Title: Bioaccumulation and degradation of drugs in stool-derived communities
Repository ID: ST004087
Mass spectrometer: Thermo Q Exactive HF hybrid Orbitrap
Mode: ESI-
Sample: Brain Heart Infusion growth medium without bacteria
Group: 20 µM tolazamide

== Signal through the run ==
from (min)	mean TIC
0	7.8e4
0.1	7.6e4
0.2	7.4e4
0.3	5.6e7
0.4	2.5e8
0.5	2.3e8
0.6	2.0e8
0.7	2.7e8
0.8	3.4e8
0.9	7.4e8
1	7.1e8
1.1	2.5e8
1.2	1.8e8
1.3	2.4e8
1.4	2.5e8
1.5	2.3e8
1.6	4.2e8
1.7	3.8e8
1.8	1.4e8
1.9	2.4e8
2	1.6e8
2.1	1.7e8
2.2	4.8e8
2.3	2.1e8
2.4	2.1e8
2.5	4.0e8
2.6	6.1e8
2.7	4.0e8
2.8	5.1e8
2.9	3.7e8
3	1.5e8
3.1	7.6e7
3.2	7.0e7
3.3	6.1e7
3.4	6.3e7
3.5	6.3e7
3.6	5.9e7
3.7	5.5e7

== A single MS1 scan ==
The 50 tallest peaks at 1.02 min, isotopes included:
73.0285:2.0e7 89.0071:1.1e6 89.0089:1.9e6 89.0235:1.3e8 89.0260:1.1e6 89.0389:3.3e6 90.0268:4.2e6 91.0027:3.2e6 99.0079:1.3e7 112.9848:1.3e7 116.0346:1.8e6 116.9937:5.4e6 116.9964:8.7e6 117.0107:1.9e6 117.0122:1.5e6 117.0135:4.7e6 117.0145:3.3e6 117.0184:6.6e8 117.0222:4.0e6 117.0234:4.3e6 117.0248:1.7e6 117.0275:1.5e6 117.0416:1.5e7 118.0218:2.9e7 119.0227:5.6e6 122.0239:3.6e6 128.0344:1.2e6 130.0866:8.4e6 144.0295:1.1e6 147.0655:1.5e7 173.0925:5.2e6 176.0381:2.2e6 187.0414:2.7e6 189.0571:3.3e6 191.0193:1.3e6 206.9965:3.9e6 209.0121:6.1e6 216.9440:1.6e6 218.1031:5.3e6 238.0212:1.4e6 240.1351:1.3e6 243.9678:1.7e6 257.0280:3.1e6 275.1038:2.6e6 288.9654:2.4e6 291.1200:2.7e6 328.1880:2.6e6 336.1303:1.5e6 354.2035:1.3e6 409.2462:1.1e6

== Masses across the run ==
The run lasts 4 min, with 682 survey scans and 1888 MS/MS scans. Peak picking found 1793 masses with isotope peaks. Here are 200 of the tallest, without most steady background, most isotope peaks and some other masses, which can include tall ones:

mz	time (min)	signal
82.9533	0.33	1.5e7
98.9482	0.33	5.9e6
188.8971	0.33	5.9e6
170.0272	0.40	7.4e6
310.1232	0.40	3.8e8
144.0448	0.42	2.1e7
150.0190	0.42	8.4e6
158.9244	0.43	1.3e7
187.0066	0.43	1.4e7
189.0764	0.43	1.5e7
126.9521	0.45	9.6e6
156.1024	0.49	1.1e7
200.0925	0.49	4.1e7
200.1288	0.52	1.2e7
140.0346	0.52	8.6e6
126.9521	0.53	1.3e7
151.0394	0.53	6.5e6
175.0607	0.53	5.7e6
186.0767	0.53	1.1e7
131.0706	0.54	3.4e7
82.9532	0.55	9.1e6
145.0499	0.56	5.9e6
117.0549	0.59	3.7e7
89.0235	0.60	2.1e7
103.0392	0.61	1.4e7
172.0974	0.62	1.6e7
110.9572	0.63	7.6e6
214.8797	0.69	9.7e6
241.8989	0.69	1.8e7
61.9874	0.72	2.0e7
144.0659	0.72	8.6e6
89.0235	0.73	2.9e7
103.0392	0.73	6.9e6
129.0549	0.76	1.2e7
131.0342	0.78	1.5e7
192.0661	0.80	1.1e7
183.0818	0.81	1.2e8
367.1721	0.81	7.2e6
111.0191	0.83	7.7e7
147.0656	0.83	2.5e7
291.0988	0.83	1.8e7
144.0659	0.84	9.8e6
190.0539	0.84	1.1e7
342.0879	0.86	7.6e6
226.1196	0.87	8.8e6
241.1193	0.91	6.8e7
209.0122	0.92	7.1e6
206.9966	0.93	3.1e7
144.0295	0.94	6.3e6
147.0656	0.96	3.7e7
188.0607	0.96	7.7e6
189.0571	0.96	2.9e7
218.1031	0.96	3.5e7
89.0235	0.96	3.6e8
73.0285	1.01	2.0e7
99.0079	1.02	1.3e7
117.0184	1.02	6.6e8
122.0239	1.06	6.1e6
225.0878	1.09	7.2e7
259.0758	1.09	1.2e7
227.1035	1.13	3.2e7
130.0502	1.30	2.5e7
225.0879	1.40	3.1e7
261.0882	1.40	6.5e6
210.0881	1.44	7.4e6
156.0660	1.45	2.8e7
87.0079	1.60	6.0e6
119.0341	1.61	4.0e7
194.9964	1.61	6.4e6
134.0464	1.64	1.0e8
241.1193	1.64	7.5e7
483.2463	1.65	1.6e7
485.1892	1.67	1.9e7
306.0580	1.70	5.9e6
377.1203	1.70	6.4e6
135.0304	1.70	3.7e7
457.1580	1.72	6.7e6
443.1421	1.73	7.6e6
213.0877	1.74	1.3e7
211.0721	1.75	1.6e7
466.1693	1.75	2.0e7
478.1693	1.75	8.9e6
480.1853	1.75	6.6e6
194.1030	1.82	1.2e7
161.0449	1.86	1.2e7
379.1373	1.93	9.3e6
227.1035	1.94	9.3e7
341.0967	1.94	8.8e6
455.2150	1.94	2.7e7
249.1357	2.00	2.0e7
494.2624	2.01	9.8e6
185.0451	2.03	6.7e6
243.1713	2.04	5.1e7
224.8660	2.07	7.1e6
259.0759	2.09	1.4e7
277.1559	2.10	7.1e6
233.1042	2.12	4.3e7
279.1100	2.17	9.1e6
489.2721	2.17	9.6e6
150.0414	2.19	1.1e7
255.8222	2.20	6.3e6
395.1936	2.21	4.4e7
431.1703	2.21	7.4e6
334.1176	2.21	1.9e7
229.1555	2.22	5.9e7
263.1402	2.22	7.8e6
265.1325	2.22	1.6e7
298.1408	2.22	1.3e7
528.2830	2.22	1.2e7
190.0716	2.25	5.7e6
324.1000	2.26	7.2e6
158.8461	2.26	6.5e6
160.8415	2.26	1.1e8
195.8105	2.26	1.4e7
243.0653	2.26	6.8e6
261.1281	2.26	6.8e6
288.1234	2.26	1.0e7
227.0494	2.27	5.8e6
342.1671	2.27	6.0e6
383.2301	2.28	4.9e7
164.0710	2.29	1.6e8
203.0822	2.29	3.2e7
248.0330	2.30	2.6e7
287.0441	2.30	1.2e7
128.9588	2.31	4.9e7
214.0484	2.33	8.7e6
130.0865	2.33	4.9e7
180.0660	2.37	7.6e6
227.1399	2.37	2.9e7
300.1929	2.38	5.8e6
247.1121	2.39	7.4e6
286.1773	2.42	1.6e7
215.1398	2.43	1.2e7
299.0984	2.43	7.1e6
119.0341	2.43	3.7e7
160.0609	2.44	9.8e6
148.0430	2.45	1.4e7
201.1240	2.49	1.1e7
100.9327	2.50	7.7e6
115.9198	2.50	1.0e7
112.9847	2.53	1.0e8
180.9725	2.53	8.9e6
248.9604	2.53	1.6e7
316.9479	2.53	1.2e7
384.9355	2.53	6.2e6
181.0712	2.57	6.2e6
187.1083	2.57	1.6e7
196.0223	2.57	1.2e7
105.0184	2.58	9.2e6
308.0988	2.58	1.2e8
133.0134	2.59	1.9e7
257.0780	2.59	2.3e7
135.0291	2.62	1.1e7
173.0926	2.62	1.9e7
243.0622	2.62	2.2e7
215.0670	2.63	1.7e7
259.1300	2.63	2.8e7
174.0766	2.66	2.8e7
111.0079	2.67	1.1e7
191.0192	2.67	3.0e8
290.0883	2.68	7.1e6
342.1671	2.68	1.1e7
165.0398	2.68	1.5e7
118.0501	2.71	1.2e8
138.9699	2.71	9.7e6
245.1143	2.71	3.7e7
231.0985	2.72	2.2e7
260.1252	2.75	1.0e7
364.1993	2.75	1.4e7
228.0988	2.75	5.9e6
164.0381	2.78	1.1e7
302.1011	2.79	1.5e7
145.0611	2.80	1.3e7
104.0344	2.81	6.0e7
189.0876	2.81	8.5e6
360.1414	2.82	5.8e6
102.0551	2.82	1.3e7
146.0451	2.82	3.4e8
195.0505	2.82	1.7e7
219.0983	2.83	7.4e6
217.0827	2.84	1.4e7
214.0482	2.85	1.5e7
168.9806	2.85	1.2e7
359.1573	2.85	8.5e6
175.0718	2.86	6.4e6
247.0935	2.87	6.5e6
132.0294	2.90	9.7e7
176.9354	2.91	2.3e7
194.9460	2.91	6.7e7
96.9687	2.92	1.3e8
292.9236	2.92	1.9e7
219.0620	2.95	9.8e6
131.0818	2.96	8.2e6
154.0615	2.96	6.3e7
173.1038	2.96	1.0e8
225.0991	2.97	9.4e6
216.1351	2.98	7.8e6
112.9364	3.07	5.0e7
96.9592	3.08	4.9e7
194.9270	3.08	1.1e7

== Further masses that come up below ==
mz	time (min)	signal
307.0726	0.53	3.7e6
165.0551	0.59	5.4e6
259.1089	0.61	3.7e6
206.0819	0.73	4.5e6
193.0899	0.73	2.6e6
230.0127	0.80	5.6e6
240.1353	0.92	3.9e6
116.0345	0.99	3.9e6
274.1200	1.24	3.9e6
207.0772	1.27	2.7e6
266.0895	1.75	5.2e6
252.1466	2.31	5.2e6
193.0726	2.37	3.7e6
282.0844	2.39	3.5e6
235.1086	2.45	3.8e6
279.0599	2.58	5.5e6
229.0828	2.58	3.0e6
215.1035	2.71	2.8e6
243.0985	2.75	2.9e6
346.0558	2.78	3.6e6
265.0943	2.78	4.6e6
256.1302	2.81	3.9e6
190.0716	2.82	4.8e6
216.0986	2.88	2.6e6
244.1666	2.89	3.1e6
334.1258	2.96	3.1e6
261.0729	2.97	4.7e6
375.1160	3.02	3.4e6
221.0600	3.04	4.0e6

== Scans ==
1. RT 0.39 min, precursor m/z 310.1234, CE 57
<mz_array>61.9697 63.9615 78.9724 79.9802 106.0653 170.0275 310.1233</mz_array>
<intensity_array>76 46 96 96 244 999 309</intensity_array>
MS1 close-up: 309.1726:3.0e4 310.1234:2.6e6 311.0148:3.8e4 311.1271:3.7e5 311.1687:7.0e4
C14H21N3O3S, seen as [M-H]-. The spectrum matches tolazamide, C1CCCN(NC(=O)NS(=O)(=O)c2ccc(C)cc2)CC1 (MSI level 2). Compound class: Benzene and substituted derivatives.
Annotated peaks: m/z 310.1233 C14H20N3O3S- precursor; m/z 170.0275 C7H8NO2S- (*NS(=O)(=O)c1ccc(C)cc1); m/z 106.0653 C7H8N-

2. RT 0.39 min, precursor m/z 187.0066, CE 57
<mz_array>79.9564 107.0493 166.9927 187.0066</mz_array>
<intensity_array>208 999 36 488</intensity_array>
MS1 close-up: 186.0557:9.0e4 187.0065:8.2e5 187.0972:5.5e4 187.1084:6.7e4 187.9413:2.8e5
[M-H]- of C7H8O4S; a weak lead is p-Cresol sulfate, Cc1ccc(OS(=O)(=O)O)cc1 or something close to it. Likely class: Organic sulfuric acids and derivatives.
Annotated peaks: m/z 187.0066 C7H7O4S- precursor; m/z 107.0493 C7H7O- (loss of SO3)
Structure candidates for C7H8O4S [M-H]-, most likely first: p-Cresol sulfate, Cc1ccc(OS(=O)(=O)O)cc1 (48%); (3-methylphenyl) hydrogen sulfate, Cc1cccc(OS(=O)(=O)O)c1 (6%); o-cresol sulfate, Cc1ccccc1OS(=O)(=O)O (6%); other (40%)

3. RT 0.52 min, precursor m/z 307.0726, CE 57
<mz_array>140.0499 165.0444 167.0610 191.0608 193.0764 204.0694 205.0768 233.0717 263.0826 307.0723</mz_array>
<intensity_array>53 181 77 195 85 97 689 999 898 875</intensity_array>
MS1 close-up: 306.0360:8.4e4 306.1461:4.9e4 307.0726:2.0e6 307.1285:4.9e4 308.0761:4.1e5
Likely Flazin, O=C(O)c1cc2c([nH]c3ccccc32)c(-c2ccc(CO)o2)n1 (C17H12N2O4, [M-H]-). Likely class: Harmala alkaloids.
Annotated peaks: m/z 307.0723 C17H11N2O4- precursor; m/z 263.0826 C16H11N2O2- (loss of CO2); m/z 233.0717 C15H9N2O- (loss of C2H2O3); m/z 205.0768 C14H9N2-; m/z 193.0764 C13H9N2-; m/z 191.0608 C13H7N2-; m/z 167.0610 C11H7N2-; m/z 140.0499 C10H6N-
Structure candidates for C17H12N2O4 [M-H]-, most likely first: Flazin, O=C(O)c1cc2c([nH]c3ccccc32)c(-c2ccc(CO)o2)n1 (75%); other (25%)

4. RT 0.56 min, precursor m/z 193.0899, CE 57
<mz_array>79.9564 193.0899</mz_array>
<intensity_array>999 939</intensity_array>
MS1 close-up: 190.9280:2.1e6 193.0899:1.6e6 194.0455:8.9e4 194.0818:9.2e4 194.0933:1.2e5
[M-H]- of C8H18O3S; best candidate, uncertain: octane-1-sulfonic acid, CCCCCCCCS(=O)(=O)O.
Structure candidates for C8H18O3S [M-H]-, most likely first: octane-1-sulfonic acid, CCCCCCCCS(=O)(=O)O (66%); other (34%)

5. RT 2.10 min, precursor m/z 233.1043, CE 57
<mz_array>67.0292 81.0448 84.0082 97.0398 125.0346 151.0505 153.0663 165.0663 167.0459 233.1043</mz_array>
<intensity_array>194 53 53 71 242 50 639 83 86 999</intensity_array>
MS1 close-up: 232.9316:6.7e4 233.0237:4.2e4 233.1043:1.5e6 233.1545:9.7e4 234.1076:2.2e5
[M-H]- of C11H14N4O2. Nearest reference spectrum Cyclo(his-pro), O=C1NC(Cc2cnc[nH]2)C(=O)N2CCCC12; the fit is partial, so an isomer is as likely. Compound class: Organic acids and derivatives / Carboxylic acids and derivatives.
Annotated peaks: m/z 233.1043 C11H13N4O2- precursor; m/z 165.0663 C8H9N2O2- (loss of C3H4N2); m/z 153.0663 C7H9N2O2- (loss of C4H4N2); m/z 151.0505 C7H7N2O2- (loss of C4H6N2); m/z 125.0346 C5H5N2O2-; m/z 97.0398 C4H5N2O-; m/z 84.0082 C3H2NO2-; m/z 81.0448 C4H5N2-; m/z 67.0292 C3H3N2-

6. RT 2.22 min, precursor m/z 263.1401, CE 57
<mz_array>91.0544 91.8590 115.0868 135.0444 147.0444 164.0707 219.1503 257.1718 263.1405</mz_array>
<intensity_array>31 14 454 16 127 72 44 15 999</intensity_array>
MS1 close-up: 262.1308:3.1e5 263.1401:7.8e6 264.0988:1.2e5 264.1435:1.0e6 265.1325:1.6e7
[M-H]-, C14H20N2O3, CC(C)C(N)C(=O)NC(Cc1ccccc1)C(=O)O, Valylphenylalanine [level 2] Regioisomers cannot be ruled out by MS2. Compound class: Organic acids and derivatives > Carboxylic acids and derivatives.
Annotated peaks: m/z 263.1405 C14H19N2O3- precursor; m/z 219.1503 C13H19N2O- (loss of CO2); m/z 164.0707 C9H10NO2- (*NC(Cc1ccccc1)C(=O)O); m/z 147.0444 C9H7O2- (*C(Cc1ccccc1)C(=O)O); m/z 115.0868 C5H11N2O- (*NC(=O)C(N)C(C)C); m/z 91.0544 C7H7- (*Cc1ccccc1)

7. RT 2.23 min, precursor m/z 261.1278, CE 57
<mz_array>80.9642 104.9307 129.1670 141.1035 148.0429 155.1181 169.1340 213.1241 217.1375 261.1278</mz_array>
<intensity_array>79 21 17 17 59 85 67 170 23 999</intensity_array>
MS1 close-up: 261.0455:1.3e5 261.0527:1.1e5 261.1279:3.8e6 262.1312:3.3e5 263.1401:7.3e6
[M-H]- of C11H22N2O3S; a weak lead is Leu-met, CSCCC(NC(=O)C(N)CC(C)C)C(=O)O or something close to it. Likely class: Carboxylic acids and derivatives.
Annotated peaks: m/z 261.1278 C11H21N2O3S- precursor; m/z 217.1375 C10H21N2OS- (loss of CO2); m/z 213.1241 C10H17N2O3- (loss of CH4S); m/z 169.1340 C9H17N2O- (loss of C2H4O2S); m/z 155.1181 C8H15N2O-; m/z 148.0429 C5H10NO2S-; m/z 141.1035 C7H13N2O-; m/z 80.9642 HO3S-
Structure candidates for C11H22N2O3S [M-H]-, most likely first: H-Ile-Met-OH, CCC(C)C(N)C(=O)NC(CCSC)C(=O)O (18%); Leu-met, CSCCC(NC(=O)C(N)CC(C)C)C(=O)O (18%); other (64%)

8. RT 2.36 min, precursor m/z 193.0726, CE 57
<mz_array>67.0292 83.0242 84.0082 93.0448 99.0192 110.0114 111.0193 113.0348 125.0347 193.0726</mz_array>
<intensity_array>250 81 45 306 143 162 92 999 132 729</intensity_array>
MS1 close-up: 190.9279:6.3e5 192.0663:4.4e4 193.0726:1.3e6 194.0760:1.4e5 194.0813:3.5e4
[M-H]- of C8H10N4O2; a weak lead is Cyclo(-Gly-His), O=C1CNC(=O)C(Cc2cnc[nH]2)N1 or something close to it. Likely class: Carboxylic acids and derivatives.
Annotated peaks: m/z 193.0726 C8H9N4O2- precursor; m/z 125.0347 C5H5N2O2- (loss of C3H4N2); m/z 113.0348 C4H5N2O2- (loss of C4H4N2); m/z 111.0193 C4H3N2O2- (loss of C4H6N2); m/z 99.0192 C3H3N2O2- (loss of C5H6N2); m/z 93.0448 C5H5N2-; m/z 84.0082 C3H2NO2-; m/z 83.0242 C3H3N2O-; m/z 67.0292 C3H3N2-

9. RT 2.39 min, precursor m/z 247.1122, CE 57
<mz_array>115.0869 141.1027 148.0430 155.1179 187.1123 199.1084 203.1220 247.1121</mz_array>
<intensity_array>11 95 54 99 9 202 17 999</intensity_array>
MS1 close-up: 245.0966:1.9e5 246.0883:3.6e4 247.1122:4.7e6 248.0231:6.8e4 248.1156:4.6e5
Likely CSCCC(NC(=O)C(N)C(C)C)C(=O)O or a close isomer (C10H20N2O3S, [M-H]-).
Annotated peaks: m/z 247.1121 C10H19N2O3S- precursor; m/z 203.1220 C9H19N2OS- (loss of CO2); m/z 199.1084 C9H15N2O3- (loss of CH4S); m/z 155.1179 C8H15N2O- (loss of C2H4O2S); m/z 148.0430 C5H10NO2S- (loss of C5H9NO); m/z 141.1027 C7H13N2O-; m/z 115.0869 C5H11N2O-

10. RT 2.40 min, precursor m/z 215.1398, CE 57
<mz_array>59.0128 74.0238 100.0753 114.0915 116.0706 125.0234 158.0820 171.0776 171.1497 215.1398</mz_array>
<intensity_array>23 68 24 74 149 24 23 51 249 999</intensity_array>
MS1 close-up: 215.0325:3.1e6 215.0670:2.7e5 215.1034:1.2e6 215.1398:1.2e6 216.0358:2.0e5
[M-H]- of C10H20N2O3; a weak lead is Valylvaline, CC(C)C(N)C(=O)NC(C(=O)O)C(C)C or something close to it. Likely class: Carboxylic acids and derivatives. The spectrum may be mixed.
Annotated peaks: m/z 215.1398 C10H19N2O3- precursor; m/z 171.1497 C9H19N2O- (loss of CO2); m/z 171.0776 C7H11N2O3- (loss of C3H8); m/z 158.0820 C7H12NO3- (loss of C3H7N); m/z 116.0706 C5H10NO2- (loss of C5H9NO); m/z 114.0915 C6H12NO-; m/z 100.0753 C5H10NO-; m/z 74.0238 C2H4NO2-; m/z 59.0128 C2H3O2-

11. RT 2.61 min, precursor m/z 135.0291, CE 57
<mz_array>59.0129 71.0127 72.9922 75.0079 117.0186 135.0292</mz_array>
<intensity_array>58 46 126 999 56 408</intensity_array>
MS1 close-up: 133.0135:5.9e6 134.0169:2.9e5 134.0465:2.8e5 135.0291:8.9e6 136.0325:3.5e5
Putatively Threonic acid (C4H8O5, [M-H]-): O=C(O)C(O)C(O)CO. (Organic oxygen compounds > Organooxygen compounds).
Annotated peaks: m/z 135.0292 C4H7O5- precursor; m/z 117.0186 C4H5O4- (loss of H2O); m/z 75.0079 C2H3O3- (loss of C2H4O2); m/z 72.9922 C2HO3- (loss of C2H6O2); m/z 71.0127 C3H3O2- (loss of CH2O2 + H2O); m/z 59.0129 C2H3O2- acetate or sugar cross-ring ion

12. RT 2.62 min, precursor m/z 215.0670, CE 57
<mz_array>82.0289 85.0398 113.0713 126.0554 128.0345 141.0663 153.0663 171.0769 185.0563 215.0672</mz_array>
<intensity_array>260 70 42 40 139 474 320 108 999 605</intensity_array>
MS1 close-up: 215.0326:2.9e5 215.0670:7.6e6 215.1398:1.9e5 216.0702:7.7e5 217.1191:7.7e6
Likely O=C1CCC(C(=O)NC(CO)C(=O)O)N1 or a close isomer (C8H12N2O5, [M-H]-). Likely class: Carboxylic acids and derivatives.
Annotated peaks: m/z 215.0672 C8H11N2O5- precursor; m/z 185.0563 C7H9N2O4- (loss of CH2O); m/z 171.0769 C7H11N2O3- (loss of CO2); m/z 153.0663 C7H9N2O2- (loss of CH2O3); m/z 141.0663 C6H9N2O2- (loss of C2H2O3); m/z 128.0345 C5H6NO3- (loss of C3H5NO2); m/z 126.0554 C6H8NO2- (loss of C2H3NO3); m/z 113.0713 C5H9N2O-; m/z 85.0398 C3H5N2O-; m/z 82.0289 C4H4NO-

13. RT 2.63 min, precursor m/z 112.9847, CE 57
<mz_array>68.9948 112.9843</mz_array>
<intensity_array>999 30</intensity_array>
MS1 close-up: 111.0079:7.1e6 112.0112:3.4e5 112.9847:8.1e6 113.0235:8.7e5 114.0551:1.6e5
Likely Trifluoroacetic acid, O=C(O)C(F)(F)F (C2HF3O2, [M-H]-). Likely class: Carboxylic acids and derivatives.
Annotated peaks: m/z 112.9843 C2F3O2- precursor; m/z 68.9948 CF3- (loss of CO2)
Structure candidates for C2HF3O2 [M-H]-, most likely first: Trifluoroacetic acid, O=C(O)C(F)(F)F (82%); other (18%)

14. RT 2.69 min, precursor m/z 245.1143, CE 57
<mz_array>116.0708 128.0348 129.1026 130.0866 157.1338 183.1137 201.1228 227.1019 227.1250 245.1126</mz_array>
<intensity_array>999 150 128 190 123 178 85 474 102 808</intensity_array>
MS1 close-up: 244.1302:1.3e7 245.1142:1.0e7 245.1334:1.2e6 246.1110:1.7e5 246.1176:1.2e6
[M-H]- of C10H18N2O5. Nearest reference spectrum Val-Glu, CC(C)C(N)C(=O)NC(CCC(=O)O)C(=O)O; the fit is partial, so an isomer is as likely.
Annotated peaks: m/z 245.1126 C10H17N2O5- precursor; m/z 227.1019 C10H15N2O4- (loss of H2O); m/z 201.1228 C9H17N2O3- (loss of CO2); m/z 183.1137 C9H15N2O2- (loss of CH2O3); m/z 157.1338 C8H17N2O- (loss of C2O4); m/z 128.0348 C5H6NO3-; m/z 116.0708 C5H10NO2-

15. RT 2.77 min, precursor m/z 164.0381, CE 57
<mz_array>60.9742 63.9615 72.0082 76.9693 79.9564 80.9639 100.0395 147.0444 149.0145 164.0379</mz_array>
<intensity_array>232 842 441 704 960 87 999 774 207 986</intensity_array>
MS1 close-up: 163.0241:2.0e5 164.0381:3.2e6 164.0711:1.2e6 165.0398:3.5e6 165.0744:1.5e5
[M-H]-, C5H11NO3S, CS(=O)CCC(N)C(=O)O, Methionine sulfoxide [level 2].
Annotated peaks: m/z 164.0379 C5H10NO3S- precursor; m/z 100.0395 C4H6NO2- (*CCC(N)C(=O)O); m/z 80.9639 HO3S- (loss of C5H9N); m/z 76.9693 CHO2S- (loss of C4H9NO); m/z 72.0082 C2H2NO2- (loss of C3H8OS); m/z 60.9742 CHOS-

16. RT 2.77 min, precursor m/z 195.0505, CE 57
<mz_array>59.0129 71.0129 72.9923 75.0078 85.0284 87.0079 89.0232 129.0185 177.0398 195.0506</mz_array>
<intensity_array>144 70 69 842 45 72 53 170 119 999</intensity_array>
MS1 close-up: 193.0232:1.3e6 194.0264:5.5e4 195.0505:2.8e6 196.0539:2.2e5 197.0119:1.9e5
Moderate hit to Gluconic acid, OC(C(=O)O)C(O)C(O)C(O)CO; C6H12O7 as [M-H]-. The formula is firmer than the structure.
Annotated peaks: m/z 195.0506 C6H11O7- precursor; m/z 177.0398 C6H9O6- (loss of H2O); m/z 129.0185 C5H5O4-; m/z 89.0232 C3H5O3-; m/z 87.0079 C3H3O3-; m/z 85.0284 C4H5O2-; m/z 75.0078 C2H3O3-; m/z 72.9923 C2HO3-; m/z 71.0129 C3H3O2-; m/z 59.0129 C2H3O2-

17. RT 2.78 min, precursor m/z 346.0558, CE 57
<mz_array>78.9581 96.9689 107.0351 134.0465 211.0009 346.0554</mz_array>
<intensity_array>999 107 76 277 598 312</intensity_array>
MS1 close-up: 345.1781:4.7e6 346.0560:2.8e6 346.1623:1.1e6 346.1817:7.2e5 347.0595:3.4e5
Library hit: 3'-AMP; C10H14N5O7P; [M-H]-; Nc1ncnc2c1ncn2C1OC(CO)C(OP(=O)(O)O)C1O. Class: Nucleosides, nucleotides, and analogues > Ribonucleoside 3'-phosphates.
Annotated peaks: m/z 346.0554 C10H13N5O7P- precursor; m/z 96.9689 H2O4P- dihydrogen phosphate; m/z 78.9581 O3P- metaphosphate

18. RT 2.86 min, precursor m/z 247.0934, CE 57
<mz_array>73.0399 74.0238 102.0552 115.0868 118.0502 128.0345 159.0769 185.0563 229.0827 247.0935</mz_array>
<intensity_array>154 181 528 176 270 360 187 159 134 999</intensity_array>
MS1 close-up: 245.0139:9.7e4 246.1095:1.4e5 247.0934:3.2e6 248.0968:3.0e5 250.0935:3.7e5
[M-H]- of C9H16N2O6; a weak lead is Thr-Glu, CC(O)C(N)C(=O)NC(CCC(=O)O)C(=O)O or something close to it. Likely class: Carboxylic acids and derivatives.
Annotated peaks: m/z 247.0935 C9H15N2O6- precursor; m/z 229.0827 C9H13N2O5- (loss of H2O); m/z 185.0563 C7H9N2O4- (loss of C2H6O2); m/z 159.0769 C6H11N2O3- (loss of C3H4O3); m/z 128.0345 C5H6NO3-; m/z 118.0502 C4H8NO3-; m/z 115.0868 C5H11N2O-; m/z 102.0552 C4H8NO2-; m/z 74.0238 C2H4NO2-; m/z 73.0399 C2H5N2O-

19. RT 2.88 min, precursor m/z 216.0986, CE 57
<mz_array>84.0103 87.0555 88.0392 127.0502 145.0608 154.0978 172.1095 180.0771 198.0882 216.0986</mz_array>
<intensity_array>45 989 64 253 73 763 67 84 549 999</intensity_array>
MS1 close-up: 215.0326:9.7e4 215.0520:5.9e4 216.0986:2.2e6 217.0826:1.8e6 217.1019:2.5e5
Level 2: Alanyl-l-glutamine | C8H15N3O4 | [M-H]- | CC(N)C(=O)NC(CCC(N)=O)C(=O)O Regioisomers cannot be ruled out by MS2.
Annotated peaks: m/z 216.0986 C8H14N3O4- precursor; m/z 198.0882 C8H12N3O3- (loss of H2O); m/z 154.0978 C7H12N3O- (loss of CH2O3); m/z 145.0608 C5H9N2O3- (loss of C3H5NO); m/z 127.0502 C5H7N2O2- (loss of C3H7NO2); m/z 87.0555 C3H7N2O-

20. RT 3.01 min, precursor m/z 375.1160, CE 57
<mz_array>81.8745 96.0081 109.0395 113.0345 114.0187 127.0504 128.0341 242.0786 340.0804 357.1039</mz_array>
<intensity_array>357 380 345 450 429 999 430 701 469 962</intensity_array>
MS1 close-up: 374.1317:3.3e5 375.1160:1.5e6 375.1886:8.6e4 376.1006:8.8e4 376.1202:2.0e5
Likely Asp-Glu-Asn, NC(=O)CC(NC(=O)C(CCC(=O)O)NC(=O)C(N)CC(=O)O)C(=O)O or a close isomer (C13H20N4O9, [M-H]-). Likely class: Polypeptides.
Annotated peaks: m/z 357.1039 C13H17N4O8- (loss of H2O); m/z 128.0341 C5H6NO3-; m/z 127.0504 C5H7N2O2-; m/z 114.0187 C4H4NO3-; m/z 113.0345 C4H5N2O2-; m/z 109.0395 C5H5N2O-; m/z 96.0081 C4H2NO2-

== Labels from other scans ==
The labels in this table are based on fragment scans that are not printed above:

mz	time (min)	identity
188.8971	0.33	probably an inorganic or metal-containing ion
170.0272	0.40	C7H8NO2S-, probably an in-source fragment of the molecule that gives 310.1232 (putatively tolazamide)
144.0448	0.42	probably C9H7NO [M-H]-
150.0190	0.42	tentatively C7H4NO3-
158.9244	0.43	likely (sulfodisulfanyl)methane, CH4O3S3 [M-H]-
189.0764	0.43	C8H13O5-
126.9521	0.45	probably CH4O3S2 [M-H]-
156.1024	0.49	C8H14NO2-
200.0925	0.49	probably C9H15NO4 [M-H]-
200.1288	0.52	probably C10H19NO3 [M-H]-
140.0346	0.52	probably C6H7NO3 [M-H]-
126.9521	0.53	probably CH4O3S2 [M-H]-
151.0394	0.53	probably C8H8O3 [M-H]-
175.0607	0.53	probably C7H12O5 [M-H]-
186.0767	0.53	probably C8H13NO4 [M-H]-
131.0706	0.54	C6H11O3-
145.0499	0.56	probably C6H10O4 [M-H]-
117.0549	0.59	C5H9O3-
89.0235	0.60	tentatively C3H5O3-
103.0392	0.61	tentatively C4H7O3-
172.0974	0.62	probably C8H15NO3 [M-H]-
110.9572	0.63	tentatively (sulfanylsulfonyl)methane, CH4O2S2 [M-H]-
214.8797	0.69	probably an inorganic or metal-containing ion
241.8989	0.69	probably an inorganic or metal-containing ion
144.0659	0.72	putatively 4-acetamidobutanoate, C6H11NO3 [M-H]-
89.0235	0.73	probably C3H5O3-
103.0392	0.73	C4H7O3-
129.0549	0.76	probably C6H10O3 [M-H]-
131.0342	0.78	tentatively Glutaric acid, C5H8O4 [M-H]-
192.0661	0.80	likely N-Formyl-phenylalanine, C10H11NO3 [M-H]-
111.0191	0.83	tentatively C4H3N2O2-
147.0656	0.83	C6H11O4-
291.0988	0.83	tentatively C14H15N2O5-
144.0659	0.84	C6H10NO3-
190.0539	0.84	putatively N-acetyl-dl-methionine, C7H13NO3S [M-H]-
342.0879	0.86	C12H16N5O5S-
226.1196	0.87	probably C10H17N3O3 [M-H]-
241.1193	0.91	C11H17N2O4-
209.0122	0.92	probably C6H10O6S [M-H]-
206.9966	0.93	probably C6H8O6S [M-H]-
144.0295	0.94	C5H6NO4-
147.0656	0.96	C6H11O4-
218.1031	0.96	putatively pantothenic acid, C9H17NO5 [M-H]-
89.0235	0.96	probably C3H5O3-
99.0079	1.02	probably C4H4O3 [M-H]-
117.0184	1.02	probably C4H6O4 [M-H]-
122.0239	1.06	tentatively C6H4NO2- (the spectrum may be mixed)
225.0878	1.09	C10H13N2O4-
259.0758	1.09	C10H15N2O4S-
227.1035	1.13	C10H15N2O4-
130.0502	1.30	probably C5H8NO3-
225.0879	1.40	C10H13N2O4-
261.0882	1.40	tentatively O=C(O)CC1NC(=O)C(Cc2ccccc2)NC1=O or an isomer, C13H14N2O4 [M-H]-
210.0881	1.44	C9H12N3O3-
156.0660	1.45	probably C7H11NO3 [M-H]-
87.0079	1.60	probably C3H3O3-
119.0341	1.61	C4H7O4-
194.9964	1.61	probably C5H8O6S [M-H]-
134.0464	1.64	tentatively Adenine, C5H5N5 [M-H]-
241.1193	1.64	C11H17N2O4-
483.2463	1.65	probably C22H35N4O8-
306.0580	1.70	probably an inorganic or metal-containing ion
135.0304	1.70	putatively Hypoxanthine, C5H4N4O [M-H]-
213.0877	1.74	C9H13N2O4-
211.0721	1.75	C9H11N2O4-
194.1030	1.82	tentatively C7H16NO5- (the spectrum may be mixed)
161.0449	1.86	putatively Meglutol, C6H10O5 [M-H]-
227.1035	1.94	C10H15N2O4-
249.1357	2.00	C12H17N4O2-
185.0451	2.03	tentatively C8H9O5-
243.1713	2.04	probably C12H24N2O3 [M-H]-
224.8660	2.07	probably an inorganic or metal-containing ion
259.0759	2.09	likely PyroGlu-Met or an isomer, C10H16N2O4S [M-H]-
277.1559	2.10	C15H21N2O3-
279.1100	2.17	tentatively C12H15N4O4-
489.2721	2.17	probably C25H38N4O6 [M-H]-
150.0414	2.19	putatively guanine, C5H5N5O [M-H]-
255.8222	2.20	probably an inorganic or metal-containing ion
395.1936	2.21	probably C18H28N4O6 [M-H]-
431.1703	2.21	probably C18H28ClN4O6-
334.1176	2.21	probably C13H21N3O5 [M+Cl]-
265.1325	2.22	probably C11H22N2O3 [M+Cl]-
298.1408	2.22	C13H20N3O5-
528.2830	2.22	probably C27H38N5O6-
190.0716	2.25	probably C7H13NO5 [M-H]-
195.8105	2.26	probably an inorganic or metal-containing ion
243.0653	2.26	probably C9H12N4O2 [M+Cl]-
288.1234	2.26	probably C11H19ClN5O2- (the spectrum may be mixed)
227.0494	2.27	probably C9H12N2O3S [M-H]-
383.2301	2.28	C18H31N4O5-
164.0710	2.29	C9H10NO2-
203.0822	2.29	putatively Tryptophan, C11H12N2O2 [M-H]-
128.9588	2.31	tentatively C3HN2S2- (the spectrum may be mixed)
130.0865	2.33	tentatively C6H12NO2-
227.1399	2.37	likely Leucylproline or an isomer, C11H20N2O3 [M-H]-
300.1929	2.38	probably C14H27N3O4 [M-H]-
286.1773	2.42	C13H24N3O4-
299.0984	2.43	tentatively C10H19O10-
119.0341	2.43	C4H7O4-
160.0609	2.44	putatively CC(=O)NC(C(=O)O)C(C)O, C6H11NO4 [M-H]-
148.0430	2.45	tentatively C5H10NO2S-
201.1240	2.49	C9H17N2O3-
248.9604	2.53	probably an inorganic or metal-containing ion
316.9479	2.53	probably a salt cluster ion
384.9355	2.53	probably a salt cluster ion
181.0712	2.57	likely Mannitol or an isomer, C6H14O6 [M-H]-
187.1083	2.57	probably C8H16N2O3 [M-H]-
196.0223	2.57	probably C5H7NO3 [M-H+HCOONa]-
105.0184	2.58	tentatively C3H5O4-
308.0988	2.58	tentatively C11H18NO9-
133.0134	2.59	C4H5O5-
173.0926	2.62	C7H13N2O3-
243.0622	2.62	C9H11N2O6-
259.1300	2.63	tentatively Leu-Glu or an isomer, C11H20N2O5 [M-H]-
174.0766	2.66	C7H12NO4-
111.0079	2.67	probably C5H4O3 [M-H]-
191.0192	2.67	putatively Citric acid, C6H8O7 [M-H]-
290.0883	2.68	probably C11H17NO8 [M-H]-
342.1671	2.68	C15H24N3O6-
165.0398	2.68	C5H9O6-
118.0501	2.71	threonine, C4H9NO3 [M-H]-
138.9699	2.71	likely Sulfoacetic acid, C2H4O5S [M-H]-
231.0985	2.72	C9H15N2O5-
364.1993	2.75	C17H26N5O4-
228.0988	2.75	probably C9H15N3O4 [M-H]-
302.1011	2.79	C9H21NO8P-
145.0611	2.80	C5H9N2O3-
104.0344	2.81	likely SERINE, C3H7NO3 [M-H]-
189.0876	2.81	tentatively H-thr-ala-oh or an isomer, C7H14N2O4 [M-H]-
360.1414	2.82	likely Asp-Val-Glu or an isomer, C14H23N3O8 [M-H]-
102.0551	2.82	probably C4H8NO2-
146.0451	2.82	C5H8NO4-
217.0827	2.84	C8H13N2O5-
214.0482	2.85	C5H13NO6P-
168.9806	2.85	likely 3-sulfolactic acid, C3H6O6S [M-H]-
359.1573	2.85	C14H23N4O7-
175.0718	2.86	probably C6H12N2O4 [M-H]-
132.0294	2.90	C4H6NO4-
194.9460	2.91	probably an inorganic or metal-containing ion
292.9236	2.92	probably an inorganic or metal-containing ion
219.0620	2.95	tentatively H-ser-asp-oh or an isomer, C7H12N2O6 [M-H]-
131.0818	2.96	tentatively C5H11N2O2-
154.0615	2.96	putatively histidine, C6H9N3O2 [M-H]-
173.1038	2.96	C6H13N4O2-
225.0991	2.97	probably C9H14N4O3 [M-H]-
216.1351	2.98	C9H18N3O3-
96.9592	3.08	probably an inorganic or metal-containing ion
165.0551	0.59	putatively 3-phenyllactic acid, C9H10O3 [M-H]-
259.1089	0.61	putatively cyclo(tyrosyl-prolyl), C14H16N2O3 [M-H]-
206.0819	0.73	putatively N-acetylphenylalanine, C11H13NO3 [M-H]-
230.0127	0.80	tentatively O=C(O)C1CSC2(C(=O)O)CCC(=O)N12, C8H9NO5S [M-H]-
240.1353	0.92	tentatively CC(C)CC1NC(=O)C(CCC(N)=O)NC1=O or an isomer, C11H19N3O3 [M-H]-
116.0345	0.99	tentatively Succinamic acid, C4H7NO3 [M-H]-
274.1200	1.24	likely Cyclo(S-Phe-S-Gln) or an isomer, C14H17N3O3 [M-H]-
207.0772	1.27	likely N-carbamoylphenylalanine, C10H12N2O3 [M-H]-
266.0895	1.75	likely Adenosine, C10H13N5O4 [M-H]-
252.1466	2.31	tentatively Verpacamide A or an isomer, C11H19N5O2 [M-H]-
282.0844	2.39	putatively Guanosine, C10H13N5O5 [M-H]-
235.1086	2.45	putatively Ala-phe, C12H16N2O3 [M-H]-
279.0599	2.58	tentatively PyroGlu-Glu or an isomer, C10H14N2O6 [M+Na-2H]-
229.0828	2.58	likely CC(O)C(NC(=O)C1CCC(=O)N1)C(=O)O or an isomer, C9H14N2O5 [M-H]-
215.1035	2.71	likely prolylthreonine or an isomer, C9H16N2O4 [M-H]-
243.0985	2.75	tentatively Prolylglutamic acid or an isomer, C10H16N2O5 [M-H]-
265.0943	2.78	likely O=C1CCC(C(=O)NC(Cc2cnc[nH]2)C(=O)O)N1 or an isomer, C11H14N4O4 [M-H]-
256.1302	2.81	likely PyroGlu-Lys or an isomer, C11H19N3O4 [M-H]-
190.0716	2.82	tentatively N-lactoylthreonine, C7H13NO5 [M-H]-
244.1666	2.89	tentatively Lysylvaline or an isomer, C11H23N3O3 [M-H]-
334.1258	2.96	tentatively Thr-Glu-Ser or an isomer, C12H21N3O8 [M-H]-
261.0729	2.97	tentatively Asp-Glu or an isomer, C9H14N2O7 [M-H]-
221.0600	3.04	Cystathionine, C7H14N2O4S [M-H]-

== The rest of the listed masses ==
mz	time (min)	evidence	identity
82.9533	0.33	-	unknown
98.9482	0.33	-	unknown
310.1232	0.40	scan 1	putatively tolazamide, C14H21N3O3S [M-H]-
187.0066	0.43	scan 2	tentatively p-Cresol sulfate or an isomer, C7H8O4S [M-H]-
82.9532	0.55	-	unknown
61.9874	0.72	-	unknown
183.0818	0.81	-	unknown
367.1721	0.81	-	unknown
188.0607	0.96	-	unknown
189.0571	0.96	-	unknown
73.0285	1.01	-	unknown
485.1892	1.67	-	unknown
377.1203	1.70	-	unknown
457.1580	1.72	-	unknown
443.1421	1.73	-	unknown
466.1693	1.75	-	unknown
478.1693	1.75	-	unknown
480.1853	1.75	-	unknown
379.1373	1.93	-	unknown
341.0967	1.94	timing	probably [M+CF3COO]- of the molecule that gives 227.1035 (C10H16N2O4)
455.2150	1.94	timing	probably [2M-H]- of the molecule that gives 227.1035 (C10H16N2O4)
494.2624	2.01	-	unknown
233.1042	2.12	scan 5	tentatively Cyclo(his-pro) or an isomer, C11H14N4O2 [M-H]-
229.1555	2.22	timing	probably [M-H]- of the molecule that gives 265.1325 (C11H22N2O3)
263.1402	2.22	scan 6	putatively Valylphenylalanine, C14H20N2O3 [M-H]-
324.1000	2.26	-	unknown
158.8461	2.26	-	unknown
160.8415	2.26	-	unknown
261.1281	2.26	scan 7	tentatively Leu-met or an isomer, C11H22N2O3S [M-H]-
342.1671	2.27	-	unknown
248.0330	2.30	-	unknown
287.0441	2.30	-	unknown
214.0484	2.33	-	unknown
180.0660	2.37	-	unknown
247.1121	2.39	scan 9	likely CSCCC(NC(=O)C(N)C(C)C)C(=O)O or an isomer, C10H20N2O3S [M-H]-
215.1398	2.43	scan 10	tentatively Valylvaline or an isomer, C10H20N2O3 [M-H]- (the spectrum may be mixed)
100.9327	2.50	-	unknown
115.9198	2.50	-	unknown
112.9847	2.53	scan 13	likely Trifluoroacetic acid, C2HF3O2 [M-H]-, usually a lab contaminant
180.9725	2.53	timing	probably [M-H+HCOONa]- of the molecule that gives 112.9847 (likely Trifluoroacetic acid), usually a lab contaminant
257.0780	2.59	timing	probably [M-H]- of the molecule that gives 279.0599 (tentatively PyroGlu-Glu or an isomer)
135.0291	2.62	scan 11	putatively Threonic acid, C4H8O5 [M-H]-
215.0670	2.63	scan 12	likely O=C1CCC(C(=O)NC(CO)C(=O)O)N1 or an isomer, C8H12N2O5 [M-H]-
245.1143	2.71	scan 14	tentatively Val-Glu or an isomer, C10H18N2O5 [M-H]-
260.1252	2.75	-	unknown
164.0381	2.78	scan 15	putatively Methionine sulfoxide, C5H11NO3S [M-H]-
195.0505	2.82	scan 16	tentatively Gluconic acid or an isomer, C6H12O7 [M-H]-
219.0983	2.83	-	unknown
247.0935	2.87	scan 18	tentatively Thr-Glu or an isomer, C9H16N2O6 [M-H]-
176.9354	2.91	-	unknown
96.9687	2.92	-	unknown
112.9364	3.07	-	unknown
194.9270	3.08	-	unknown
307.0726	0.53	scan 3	likely Flazin, C17H12N2O4 [M-H]-
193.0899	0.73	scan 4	tentatively octane-1-sulfonic acid, C8H18O3S [M-H]-, usually a lab contaminant
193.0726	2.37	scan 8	tentatively Cyclo(-Gly-His) or an isomer, C8H10N4O2 [M-H]-
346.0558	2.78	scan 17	putatively 3'-AMP, C10H14N5O7P [M-H]-
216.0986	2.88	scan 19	putatively Alanyl-l-glutamine, C8H15N3O4 [M-H]-
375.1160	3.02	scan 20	likely Asp-Glu-Asn or an isomer, C13H20N4O9 [M-H]-

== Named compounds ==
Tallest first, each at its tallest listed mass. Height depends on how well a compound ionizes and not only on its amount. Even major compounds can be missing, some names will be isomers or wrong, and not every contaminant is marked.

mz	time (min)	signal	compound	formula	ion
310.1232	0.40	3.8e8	putatively tolazamide	C14H21N3O3S	[M-H]-
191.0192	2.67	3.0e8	putatively Citric acid	C6H8O7	[M-H]-
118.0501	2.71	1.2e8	threonine	C4H9NO3	[M-H]-
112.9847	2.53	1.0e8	likely Trifluoroacetic acid, usually a lab contaminant	C2HF3O2	[M-H]-
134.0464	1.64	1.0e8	tentatively Adenine	C5H5N5	[M-H]-
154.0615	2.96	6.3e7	putatively histidine	C6H9N3O2	[M-H]-
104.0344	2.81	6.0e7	likely SERINE	C3H7NO3	[M-H]-
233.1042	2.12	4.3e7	tentatively Cyclo(his-pro) or an isomer	C11H14N4O2	[M-H]-
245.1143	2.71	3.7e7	tentatively Val-Glu or an isomer	C10H18N2O5	[M-H]-
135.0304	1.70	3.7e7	putatively Hypoxanthine	C5H4N4O	[M-H]-
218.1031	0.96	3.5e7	putatively pantothenic acid	C9H17NO5	[M-H]-
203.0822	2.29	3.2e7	putatively Tryptophan	C11H12N2O2	[M-H]-
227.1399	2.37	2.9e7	likely Leucylproline or an isomer	C11H20N2O3	[M-H]-
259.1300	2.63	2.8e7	tentatively Leu-Glu or an isomer	C11H20N2O5	[M-H]-
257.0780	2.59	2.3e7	tentatively PyroGlu-Glu or an isomer	C10H14N2O6	probably [M-H]-
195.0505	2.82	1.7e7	tentatively Gluconic acid or an isomer	C6H12O7	[M-H]-
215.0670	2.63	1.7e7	likely O=C1CCC(C(=O)NC(CO)C(=O)O)N1 or an isomer	C8H12N2O5	[M-H]-
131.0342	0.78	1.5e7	tentatively Glutaric acid	C5H8O4	[M-H]-
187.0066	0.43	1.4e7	tentatively p-Cresol sulfate or an isomer	C7H8O4S	[M-H]-
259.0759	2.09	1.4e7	likely PyroGlu-Met or an isomer	C10H16N2O4S	[M-H]-
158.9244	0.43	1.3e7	likely (sulfodisulfanyl)methane	CH4O3S3	[M-H]-
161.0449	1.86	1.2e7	putatively Meglutol	C6H10O5	[M-H]-
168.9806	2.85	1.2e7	likely 3-sulfolactic acid	C3H6O6S	[M-H]-
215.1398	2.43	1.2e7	tentatively Valylvaline or an isomer (the spectrum may be mixed)	C10H20N2O3	[M-H]-
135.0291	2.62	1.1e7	putatively Threonic acid	C4H8O5	[M-H]-
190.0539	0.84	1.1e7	putatively N-acetyl-dl-methionine	C7H13NO3S	[M-H]-
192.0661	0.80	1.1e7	likely N-Formyl-phenylalanine	C10H11NO3	[M-H]-
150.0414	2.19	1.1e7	putatively guanine	C5H5N5O	[M-H]-
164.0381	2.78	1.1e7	putatively Methionine sulfoxide	C5H11NO3S	[M-H]-
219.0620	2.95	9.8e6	tentatively H-ser-asp-oh or an isomer	C7H12N2O6	[M-H]-
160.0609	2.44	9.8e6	putatively CC(=O)NC(C(=O)O)C(C)O	C6H11NO4	[M-H]-
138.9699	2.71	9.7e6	likely Sulfoacetic acid	C2H4O5S	[M-H]-
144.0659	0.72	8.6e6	putatively 4-acetamidobutanoate	C6H11NO3	[M-H]-
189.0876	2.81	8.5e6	tentatively H-thr-ala-oh or an isomer	C7H14N2O4	[M-H]-
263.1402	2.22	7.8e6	putatively Valylphenylalanine	C14H20N2O3	[M-H]-
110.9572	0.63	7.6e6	tentatively (sulfanylsulfonyl)methane	CH4O2S2	[M-H]-
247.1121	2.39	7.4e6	likely CSCCC(NC(=O)C(N)C(C)C)C(=O)O or an isomer	C10H20N2O3S	[M-H]-
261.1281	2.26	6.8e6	tentatively Leu-met or an isomer	C11H22N2O3S	[M-H]-
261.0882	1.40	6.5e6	tentatively O=C(O)CC1NC(=O)C(Cc2ccccc2)NC1=O or an isomer	C13H14N2O4	[M-H]-
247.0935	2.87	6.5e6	tentatively Thr-Glu or an isomer	C9H16N2O6	[M-H]-
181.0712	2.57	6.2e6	likely Mannitol or an isomer	C6H14O6	[M-H]-
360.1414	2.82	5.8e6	likely Asp-Val-Glu or an isomer	C14H23N3O8	[M-H]-
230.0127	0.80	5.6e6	tentatively O=C(O)C1CSC2(C(=O)O)CCC(=O)N12	C8H9NO5S	[M-H]-
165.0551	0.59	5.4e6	putatively 3-phenyllactic acid	C9H10O3	[M-H]-
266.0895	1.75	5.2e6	likely Adenosine	C10H13N5O4	[M-H]-
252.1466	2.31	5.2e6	tentatively Verpacamide A or an isomer	C11H19N5O2	[M-H]-
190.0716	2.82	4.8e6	tentatively N-lactoylthreonine	C7H13NO5	[M-H]-
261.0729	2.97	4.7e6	tentatively Asp-Glu or an isomer	C9H14N2O7	[M-H]-
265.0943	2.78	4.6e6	likely O=C1CCC(C(=O)NC(Cc2cnc[nH]2)C(=O)O)N1 or an isomer	C11H14N4O4	[M-H]-
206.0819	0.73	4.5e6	putatively N-acetylphenylalanine	C11H13NO3	[M-H]-
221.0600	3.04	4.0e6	Cystathionine	C7H14N2O4S	[M-H]-
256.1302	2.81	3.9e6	likely PyroGlu-Lys or an isomer	C11H19N3O4	[M-H]-
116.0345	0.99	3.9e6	tentatively Succinamic acid	C4H7NO3	[M-H]-
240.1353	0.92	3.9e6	tentatively CC(C)CC1NC(=O)C(CCC(N)=O)NC1=O or an isomer	C11H19N3O3	[M-H]-
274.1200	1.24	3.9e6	likely Cyclo(S-Phe-S-Gln) or an isomer	C14H17N3O3	[M-H]-
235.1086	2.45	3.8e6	putatively Ala-phe	C12H16N2O3	[M-H]-
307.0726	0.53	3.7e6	likely Flazin	C17H12N2O4	[M-H]-
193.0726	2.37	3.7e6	tentatively Cyclo(-Gly-His) or an isomer	C8H10N4O2	[M-H]-
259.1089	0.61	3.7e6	putatively cyclo(tyrosyl-prolyl)	C14H16N2O3	[M-H]-
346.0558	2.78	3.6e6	putatively 3'-AMP	C10H14N5O7P	[M-H]-
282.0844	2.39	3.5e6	putatively Guanosine	C10H13N5O5	[M-H]-
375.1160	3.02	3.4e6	likely Asp-Glu-Asn or an isomer	C13H20N4O9	[M-H]-
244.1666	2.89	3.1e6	tentatively Lysylvaline or an isomer	C11H23N3O3	[M-H]-
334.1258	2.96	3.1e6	tentatively Thr-Glu-Ser or an isomer	C12H21N3O8	[M-H]-
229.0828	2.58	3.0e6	likely CC(O)C(NC(=O)C1CCC(=O)N1)C(=O)O or an isomer	C9H14N2O5	[M-H]-
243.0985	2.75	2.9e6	tentatively Prolylglutamic acid or an isomer	C10H16N2O5	[M-H]-
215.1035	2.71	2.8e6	likely prolylthreonine or an isomer	C9H16N2O4	[M-H]-
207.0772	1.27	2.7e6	likely N-carbamoylphenylalanine	C10H12N2O3	[M-H]-
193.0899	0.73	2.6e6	tentatively octane-1-sulfonic acid, usually a lab contaminant	C8H18O3S	[M-H]-
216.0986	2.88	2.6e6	putatively Alanyl-l-glutamine	C8H15N3O4	[M-H]-